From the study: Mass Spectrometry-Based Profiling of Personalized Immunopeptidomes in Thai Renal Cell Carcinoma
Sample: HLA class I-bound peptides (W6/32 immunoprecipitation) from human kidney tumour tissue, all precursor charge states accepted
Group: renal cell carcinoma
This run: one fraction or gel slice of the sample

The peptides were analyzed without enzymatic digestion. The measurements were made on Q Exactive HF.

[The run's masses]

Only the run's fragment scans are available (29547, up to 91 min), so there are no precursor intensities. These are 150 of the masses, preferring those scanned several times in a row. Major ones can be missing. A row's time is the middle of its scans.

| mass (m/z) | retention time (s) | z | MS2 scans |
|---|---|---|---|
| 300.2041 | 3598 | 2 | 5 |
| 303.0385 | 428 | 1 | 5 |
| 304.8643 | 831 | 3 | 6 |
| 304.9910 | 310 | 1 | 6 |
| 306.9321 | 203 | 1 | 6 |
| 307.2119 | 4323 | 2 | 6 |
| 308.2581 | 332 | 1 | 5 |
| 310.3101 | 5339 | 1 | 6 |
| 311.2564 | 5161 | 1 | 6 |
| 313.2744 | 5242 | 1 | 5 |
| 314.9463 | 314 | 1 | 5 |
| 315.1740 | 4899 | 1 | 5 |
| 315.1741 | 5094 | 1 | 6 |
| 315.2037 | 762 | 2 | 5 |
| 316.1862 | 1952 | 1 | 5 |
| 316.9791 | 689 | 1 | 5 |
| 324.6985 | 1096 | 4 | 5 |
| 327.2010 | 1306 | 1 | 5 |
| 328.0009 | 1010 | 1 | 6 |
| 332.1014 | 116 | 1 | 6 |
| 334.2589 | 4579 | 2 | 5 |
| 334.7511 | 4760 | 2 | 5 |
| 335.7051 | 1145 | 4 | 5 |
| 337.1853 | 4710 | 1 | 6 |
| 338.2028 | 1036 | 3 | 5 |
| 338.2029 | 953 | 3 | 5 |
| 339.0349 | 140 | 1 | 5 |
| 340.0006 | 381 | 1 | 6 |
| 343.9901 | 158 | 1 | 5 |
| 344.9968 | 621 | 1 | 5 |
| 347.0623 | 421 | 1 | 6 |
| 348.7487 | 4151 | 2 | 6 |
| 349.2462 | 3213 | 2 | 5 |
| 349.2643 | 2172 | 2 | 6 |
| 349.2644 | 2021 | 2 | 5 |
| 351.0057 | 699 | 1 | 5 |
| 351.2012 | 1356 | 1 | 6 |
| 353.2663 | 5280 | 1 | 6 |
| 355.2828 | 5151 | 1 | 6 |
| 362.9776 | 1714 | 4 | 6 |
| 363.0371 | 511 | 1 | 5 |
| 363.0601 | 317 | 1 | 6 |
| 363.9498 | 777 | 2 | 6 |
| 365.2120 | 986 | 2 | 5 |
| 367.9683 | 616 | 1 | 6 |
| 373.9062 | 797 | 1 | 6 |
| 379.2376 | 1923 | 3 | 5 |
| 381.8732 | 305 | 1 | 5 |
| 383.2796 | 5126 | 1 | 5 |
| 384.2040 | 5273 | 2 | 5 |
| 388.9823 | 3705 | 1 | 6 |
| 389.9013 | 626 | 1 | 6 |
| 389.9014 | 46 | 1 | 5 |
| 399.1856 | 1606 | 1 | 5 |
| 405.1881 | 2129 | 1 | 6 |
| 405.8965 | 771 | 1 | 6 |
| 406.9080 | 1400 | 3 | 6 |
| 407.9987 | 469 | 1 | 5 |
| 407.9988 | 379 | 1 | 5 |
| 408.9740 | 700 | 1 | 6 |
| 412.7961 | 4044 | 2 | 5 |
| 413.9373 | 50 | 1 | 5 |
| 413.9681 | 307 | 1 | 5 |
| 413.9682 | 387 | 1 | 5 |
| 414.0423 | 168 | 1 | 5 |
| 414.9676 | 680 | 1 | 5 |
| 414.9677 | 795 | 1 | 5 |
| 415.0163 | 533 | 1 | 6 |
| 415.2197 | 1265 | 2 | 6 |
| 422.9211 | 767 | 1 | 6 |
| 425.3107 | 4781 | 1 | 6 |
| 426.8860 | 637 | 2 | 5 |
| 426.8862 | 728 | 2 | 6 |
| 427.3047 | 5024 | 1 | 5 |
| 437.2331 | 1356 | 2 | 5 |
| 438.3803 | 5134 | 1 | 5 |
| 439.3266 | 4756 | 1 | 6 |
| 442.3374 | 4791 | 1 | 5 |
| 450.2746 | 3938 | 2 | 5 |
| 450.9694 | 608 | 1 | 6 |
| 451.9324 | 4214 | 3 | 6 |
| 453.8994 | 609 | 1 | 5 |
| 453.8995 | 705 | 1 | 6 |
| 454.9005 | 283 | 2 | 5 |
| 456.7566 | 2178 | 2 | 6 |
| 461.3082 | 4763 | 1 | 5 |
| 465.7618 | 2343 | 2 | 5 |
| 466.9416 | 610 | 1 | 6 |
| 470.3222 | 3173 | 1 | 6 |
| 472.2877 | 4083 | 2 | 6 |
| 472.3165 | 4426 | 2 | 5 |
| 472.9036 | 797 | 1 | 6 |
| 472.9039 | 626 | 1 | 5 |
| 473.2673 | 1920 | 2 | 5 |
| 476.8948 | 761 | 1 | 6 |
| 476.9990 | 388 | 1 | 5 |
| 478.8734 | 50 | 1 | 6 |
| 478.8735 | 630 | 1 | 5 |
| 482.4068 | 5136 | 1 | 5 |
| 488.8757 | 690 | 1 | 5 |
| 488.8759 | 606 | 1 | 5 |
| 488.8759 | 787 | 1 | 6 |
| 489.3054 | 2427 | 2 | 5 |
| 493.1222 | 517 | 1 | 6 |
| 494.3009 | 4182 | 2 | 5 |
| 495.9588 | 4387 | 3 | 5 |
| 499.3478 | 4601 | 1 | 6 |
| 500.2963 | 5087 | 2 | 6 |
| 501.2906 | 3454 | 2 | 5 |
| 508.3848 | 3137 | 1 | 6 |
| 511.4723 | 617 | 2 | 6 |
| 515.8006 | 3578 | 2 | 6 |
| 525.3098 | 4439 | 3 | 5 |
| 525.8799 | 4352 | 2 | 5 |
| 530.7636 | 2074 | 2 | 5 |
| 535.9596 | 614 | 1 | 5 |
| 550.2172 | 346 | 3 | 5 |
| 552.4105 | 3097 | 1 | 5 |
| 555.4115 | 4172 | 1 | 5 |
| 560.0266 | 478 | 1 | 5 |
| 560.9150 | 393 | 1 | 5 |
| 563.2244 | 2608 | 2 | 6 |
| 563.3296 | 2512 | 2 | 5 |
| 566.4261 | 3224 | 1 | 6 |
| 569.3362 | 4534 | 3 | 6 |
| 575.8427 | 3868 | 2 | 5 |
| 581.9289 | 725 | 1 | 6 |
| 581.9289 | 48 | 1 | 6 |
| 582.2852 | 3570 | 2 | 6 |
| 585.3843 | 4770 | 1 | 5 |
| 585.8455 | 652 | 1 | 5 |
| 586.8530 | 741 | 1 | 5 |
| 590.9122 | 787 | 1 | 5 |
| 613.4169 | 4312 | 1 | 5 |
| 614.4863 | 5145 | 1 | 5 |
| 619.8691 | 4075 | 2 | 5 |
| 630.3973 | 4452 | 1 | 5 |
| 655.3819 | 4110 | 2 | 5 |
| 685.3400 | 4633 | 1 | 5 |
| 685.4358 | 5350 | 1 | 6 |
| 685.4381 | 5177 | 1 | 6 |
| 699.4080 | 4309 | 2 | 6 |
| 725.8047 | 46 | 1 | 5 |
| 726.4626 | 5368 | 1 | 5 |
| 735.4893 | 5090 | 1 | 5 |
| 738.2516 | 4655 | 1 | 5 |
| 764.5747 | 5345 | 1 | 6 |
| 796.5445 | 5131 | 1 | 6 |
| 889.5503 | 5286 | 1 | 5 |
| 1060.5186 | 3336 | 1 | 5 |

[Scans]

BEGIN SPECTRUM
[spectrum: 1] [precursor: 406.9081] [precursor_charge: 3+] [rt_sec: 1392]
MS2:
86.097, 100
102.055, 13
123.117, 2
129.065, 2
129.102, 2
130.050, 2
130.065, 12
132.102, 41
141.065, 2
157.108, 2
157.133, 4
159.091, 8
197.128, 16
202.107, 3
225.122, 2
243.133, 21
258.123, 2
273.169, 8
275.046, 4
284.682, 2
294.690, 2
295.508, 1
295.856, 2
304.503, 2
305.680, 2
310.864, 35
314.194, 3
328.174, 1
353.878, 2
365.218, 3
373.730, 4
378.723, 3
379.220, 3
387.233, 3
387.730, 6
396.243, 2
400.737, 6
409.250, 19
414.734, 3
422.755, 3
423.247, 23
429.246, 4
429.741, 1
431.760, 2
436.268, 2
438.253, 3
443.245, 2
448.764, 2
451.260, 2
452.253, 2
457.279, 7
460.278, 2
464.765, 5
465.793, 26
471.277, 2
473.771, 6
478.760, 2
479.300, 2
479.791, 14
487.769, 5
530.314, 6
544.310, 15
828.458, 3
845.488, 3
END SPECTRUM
Peptide candidates: {"RRFKWAIEL": 0.99}
Protein: ER membrane protein complex subunit 4 (EMC4, Q5J8M3)
Annotation:
86.097,imm. L/I
102.055,imm. E
132.102,y1
157.108,b2²⁺
159.091,imm. W
243.133,y2-H2O
258.123,internal-WA
294.690,b4²⁺
378.723,b5-H2O²⁺
379.220,b5-NH3²⁺
387.730,b5²⁺
414.734,b6-NH3²⁺
423.247,b6²⁺
460.278,b3
471.277,b7-NH3²⁺
479.791,b7²⁺
544.310,b8²⁺
828.458,b6-NH3
845.488,b6

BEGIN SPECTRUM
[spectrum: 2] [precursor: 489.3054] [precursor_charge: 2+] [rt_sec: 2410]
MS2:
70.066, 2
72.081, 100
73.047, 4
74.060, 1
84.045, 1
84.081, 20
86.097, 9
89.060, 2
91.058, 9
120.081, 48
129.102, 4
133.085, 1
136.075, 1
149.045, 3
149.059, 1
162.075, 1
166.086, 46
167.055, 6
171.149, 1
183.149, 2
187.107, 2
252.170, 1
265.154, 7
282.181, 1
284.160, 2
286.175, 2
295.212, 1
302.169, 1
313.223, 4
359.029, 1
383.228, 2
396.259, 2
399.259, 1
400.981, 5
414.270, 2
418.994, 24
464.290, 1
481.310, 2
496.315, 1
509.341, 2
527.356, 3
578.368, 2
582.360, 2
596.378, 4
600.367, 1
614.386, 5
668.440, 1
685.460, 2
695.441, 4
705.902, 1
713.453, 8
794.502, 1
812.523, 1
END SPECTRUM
Peptide candidates: {"KALTLSVVF": 0.99}
Protein: Solute carrier family 38 member 10 (SLC38A10, Q9HBR0)
Annotation:
72.081,imm. V
74.060,imm. T
84.081,imm. K-NH3
86.097,imm. L/I
120.081,imm. F
166.086,y1
187.107,internal-SV
265.154,y2
284.160,internal-TLS-H2O
286.175,internal-ALT
295.212,b3-H2O
302.169,internal-TLS
313.223,b3
396.259,b4-H2O
399.259,internal-ALTL
414.270,b4
509.341,b5-H2O
527.356,b5
596.378,b6-H2O
614.386,b6
685.460,a7
695.441,b7-H2O
713.453,b7
812.523,b8

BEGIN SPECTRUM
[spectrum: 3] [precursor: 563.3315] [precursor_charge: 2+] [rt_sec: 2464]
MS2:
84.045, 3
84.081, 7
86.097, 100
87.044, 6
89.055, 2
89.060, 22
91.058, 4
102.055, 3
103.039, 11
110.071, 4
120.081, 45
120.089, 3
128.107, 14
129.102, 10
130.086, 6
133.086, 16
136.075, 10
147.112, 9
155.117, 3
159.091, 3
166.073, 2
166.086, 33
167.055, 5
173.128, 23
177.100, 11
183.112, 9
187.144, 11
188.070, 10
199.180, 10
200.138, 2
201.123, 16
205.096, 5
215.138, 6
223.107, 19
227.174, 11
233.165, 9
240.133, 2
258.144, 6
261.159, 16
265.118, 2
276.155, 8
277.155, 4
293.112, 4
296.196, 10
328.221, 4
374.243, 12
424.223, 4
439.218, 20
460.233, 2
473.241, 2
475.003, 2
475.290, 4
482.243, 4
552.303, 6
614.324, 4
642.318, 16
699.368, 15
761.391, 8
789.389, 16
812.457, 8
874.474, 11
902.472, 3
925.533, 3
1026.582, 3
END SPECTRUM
Peptide candidates: {"VTIIFIYEK": 0.99}
Protein: Basigin (BSG, P35613)
Annotation:
84.045,imm. E-H2O
84.081,imm. K-NH3
86.097,imm. L/I
102.055,imm. E
120.081,imm. F
129.102,y1-H2O
130.086,y1-NH3
136.075,imm. Y
147.112,y1
173.128,a2
183.112,b2-H2O
187.144,internal-TI-CO
199.180,internal-II-CO
201.123,b2
215.138,internal-TI
227.174,internal-II
233.165,internal-IF-CO
258.144,y2-H2O
261.159,internal-IF
265.118,internal-YE-CO
276.155,y2
277.155,internal-IY
293.112,internal-YE
296.196,b3-H2O
328.221,internal-TII
374.243,internal-IIF
424.223,internal-FIY
439.218,y3
475.290,internal-TIIF
552.303,y4
699.368,y5
812.457,y6
925.533,y7
1026.582,y8

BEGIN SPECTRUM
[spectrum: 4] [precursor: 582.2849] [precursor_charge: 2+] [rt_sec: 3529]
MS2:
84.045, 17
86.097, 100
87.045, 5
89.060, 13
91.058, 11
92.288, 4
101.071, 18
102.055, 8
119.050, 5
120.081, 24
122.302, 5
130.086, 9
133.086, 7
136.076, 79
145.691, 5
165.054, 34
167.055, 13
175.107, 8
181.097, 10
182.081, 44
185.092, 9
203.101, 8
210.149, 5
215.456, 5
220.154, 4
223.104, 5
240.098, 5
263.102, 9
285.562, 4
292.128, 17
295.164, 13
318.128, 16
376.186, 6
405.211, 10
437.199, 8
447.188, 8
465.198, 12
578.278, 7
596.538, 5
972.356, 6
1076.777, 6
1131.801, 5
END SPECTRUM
Peptide candidates: {"TTDFIYQLY": 0.99}
Protein: ATP-dependent 6-phosphofructokinase, platelet type (PFKP, Q01813)
Annotation:
84.045,imm. Q-NH3
86.097,imm. L/I
101.071,imm. Q
120.081,imm. F
136.076,imm. Y
175.107,a2
182.081,y1
185.092,b2-H2O
203.101,b2
263.102,internal-DF
292.128,internal-YQ
295.164,y2
318.128,b3
376.186,internal-DFI
405.211,y3-H2O
437.199,a4
447.188,b4-H2O
465.198,b4
578.278,b5

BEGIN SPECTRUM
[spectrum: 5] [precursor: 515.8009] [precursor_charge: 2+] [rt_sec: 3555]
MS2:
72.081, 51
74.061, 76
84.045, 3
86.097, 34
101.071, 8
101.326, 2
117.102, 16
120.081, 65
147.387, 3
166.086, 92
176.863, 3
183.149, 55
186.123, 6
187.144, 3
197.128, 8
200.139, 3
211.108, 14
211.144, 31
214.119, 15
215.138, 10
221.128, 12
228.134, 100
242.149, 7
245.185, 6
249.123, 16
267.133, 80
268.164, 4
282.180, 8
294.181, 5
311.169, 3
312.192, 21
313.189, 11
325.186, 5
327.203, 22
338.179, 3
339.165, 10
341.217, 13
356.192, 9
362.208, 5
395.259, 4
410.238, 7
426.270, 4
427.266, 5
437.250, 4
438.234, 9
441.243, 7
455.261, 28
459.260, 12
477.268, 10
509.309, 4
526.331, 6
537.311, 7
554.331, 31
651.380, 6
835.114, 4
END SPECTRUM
Peptide candidates: {"VQINVPITF": 0.99}
Protein: Integrin beta-2 (ITGB2, P05107)
Annotation:
72.081,imm. V
74.061,imm. T
84.045,imm. Q-NH3
86.097,imm. L/I
101.071,imm. Q
120.081,imm. F
166.086,y1
183.149,internal-PI-CO
186.123,internal-NV-CO
187.144,internal-IT-CO
197.128,internal-VP
200.139,a2
211.108,b2-NH3
211.144,internal-PI
214.119,internal-NV
215.138,internal-IT
228.134,b2
242.149,internal-QI
249.123,y2-H2O
267.133,y2
294.181,internal-PIT-H2O
311.169,internal-NVP
312.192,internal-PIT
327.203,internal-INV
341.217,b3
356.192,internal-QIN
362.208,y3-H2O
427.266,a4
437.250,b4-H2O
438.234,b4-NH3
455.261,b4
459.260,y4-H2O
477.268,y4
526.331,a5
554.331,b5
651.380,b6

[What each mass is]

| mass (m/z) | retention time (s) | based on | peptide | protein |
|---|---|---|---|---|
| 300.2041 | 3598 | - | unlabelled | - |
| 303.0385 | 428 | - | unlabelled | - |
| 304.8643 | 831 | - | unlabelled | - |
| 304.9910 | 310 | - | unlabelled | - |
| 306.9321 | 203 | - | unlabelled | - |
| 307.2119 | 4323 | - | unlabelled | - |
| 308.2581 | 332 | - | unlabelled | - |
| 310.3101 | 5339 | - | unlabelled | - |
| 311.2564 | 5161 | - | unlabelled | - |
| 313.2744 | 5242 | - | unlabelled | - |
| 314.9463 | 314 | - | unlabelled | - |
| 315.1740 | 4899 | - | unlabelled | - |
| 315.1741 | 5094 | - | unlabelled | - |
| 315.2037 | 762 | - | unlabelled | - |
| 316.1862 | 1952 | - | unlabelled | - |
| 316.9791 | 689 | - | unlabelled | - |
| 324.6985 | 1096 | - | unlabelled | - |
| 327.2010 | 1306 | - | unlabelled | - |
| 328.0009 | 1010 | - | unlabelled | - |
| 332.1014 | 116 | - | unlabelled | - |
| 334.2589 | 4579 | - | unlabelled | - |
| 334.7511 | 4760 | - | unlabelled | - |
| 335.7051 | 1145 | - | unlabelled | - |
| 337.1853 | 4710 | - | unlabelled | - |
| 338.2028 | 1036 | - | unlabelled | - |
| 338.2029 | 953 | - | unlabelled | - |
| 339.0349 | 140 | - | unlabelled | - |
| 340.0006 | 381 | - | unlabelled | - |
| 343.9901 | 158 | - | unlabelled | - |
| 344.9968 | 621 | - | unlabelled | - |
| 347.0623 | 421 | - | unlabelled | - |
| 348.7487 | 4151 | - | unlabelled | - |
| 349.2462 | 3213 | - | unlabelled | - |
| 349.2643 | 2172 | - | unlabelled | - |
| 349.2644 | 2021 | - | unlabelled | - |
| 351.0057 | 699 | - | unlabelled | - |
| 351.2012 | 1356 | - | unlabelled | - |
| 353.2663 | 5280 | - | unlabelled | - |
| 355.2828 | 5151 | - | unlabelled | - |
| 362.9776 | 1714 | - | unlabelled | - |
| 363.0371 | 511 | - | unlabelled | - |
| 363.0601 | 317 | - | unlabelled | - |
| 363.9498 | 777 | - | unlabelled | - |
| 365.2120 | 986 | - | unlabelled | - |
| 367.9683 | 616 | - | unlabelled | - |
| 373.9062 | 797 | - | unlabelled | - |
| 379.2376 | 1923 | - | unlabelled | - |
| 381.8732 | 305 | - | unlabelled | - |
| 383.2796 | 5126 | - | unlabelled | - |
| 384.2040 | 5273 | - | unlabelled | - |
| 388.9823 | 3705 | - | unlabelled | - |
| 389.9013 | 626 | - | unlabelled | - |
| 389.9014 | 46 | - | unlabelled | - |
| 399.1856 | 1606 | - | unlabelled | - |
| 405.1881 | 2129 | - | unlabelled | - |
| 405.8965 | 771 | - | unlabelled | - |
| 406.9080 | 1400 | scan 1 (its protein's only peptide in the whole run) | RRFKWAIEL | EMC4 (rests on one peptide) |
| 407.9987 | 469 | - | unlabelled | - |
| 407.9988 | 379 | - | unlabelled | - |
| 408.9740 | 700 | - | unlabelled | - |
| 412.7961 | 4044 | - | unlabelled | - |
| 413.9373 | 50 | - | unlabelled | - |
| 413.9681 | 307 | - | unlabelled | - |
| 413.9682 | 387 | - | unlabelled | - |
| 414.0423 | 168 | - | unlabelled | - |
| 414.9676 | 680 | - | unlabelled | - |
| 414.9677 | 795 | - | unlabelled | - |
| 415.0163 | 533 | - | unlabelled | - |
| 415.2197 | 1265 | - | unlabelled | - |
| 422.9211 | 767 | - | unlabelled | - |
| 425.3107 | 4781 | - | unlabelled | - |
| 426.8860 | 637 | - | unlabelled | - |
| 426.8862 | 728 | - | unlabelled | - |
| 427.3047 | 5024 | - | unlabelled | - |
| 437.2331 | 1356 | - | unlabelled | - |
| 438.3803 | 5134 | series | probably a PEG-type polymer or detergent, one of a series 44.026 Da apart in neutral mass | - |
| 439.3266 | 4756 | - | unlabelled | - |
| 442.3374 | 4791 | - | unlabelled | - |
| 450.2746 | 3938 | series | probably a PEG-type polymer or detergent, one of a series 44.026 Da apart in neutral mass | - |
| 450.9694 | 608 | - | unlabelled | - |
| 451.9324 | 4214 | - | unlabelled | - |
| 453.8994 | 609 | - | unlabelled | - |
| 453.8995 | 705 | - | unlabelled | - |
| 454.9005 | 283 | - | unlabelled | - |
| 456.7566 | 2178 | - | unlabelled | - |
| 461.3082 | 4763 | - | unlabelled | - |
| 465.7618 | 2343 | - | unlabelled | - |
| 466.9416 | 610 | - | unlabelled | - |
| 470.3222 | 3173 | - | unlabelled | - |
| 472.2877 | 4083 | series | probably a PEG-type polymer or detergent, one of a series 44.026 Da apart in neutral mass | - |
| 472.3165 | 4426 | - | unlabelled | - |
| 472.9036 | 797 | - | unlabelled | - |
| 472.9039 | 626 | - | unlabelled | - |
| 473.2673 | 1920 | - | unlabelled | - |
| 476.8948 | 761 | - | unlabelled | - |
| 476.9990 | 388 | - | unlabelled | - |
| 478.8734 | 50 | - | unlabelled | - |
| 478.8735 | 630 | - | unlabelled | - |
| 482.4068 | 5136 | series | probably a PEG-type polymer or detergent, one of a series 44.026 Da apart in neutral mass | - |
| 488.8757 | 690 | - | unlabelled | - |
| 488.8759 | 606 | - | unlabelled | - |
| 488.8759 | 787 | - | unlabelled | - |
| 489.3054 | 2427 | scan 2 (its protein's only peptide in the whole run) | KALTLSVVF | SLC38A10 (rests on one peptide) |
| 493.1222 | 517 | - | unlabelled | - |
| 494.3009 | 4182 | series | probably a PEG-type polymer or detergent, one of a series 44.026 Da apart in neutral mass | - |
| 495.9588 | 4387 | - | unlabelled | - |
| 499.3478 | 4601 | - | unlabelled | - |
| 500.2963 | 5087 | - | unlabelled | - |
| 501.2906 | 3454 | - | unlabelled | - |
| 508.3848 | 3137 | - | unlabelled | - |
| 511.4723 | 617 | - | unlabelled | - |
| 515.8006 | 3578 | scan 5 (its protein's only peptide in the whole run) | VQINVPITF | ITGB2 (rests on one peptide) |
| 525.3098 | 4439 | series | probably a PEG-type polymer or detergent, one of a series 44.026 Da apart in neutral mass | - |
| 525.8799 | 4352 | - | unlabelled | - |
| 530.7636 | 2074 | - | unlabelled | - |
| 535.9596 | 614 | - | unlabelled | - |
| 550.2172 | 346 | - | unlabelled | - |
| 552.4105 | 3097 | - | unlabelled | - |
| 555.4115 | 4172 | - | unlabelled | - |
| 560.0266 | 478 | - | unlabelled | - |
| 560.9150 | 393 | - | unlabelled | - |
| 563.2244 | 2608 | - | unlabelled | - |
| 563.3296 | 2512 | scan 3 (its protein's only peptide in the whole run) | VTIIFIYEK | BSG (rests on one peptide) |
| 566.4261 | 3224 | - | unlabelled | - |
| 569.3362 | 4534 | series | probably a PEG-type polymer or detergent, one of a series 44.026 Da apart in neutral mass | - |
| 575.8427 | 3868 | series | probably a PEG-type polymer or detergent, one of a series 44.026 Da apart in neutral mass | - |
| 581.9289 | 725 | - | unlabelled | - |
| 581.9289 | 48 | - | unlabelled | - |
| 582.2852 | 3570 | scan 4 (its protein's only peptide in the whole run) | TTDFIYQLY | PFKP (rests on one peptide) |
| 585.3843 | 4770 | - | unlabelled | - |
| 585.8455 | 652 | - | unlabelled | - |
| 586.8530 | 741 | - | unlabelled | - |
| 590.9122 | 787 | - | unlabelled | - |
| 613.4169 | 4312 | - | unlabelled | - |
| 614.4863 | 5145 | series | probably a PEG-type polymer or detergent, one of a series 44.026 Da apart in neutral mass | - |
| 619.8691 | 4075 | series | probably a PEG-type polymer or detergent, one of a series 44.026 Da apart in neutral mass | - |
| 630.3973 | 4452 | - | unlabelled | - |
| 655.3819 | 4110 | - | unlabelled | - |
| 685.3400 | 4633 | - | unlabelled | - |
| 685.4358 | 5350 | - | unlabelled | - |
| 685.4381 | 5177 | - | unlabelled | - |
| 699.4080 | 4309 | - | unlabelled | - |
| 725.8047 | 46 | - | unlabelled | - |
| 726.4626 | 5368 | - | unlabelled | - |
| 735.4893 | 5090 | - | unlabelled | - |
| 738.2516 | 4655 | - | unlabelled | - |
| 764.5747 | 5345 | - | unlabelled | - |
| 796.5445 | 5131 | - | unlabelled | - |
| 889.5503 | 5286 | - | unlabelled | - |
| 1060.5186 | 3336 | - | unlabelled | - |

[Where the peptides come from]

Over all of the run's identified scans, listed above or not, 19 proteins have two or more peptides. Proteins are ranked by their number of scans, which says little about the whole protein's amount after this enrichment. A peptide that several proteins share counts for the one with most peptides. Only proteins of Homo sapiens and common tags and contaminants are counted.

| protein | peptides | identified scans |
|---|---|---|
| Annexin A1 (ANXA1, P04083) | 2 | 11 |
| Nesprin-2 (SYNE2, Q8WXH0) | 3 | 7 |
| U5 small nuclear ribonucleoprotein 200 kDa helicase (SNRNP200, O75643) | 3 | 4 |
| ATP-dependent RNA helicase DHX15 (DHX15, O43143) | 2 | 3 |
| Catenin alpha-1 (CTNNA1, P35221) | 2 | 3 |
| Thioredoxin-interacting protein (TXNIP, Q9H3M7) | 2 | 3 |
| Myosin-11 (MYH11, P35749) | 2 | 3 |
| Tuberin (TSC2, P49815) | 2 | 3 |
| NADH dehydrogenase [ubiquinone] 1 beta subcomplex subunit 3 (NDUFB3, O43676) | 2 | 2 |
| Septin-2 (SEPTIN2, Q15019) | 2 | 2 |
| Neuroblast differentiation-associated protein AHNAK (AHNAK, Q09666) | 2 | 2 |
| Glycine--tRNA ligase (GARS1, P41250) | 2 | 2 |
| Hemoglobin subunit delta (HBD, P02042) (or a close relative) | 2 | 2 |
| Sterol regulatory element-binding protein 1 (SREBF1, P36956) | 2 | 2 |
| Protein S100-A11 (S100A11, P31949) | 2 | 2 |
| Antigen peptide transporter 2 (TAP2, Q03519) | 2 | 2 |
| Serine/threonine-protein kinase SMG1 (SMG1, Q96Q15) | 2 | 2 |
| Sister chromatid cohesion protein PDS5 homolog A (PDS5A, Q29RF7) | 2 | 2 |
| WASH complex subunit 4 (WASHC4, Q2M389) | 2 | 2 |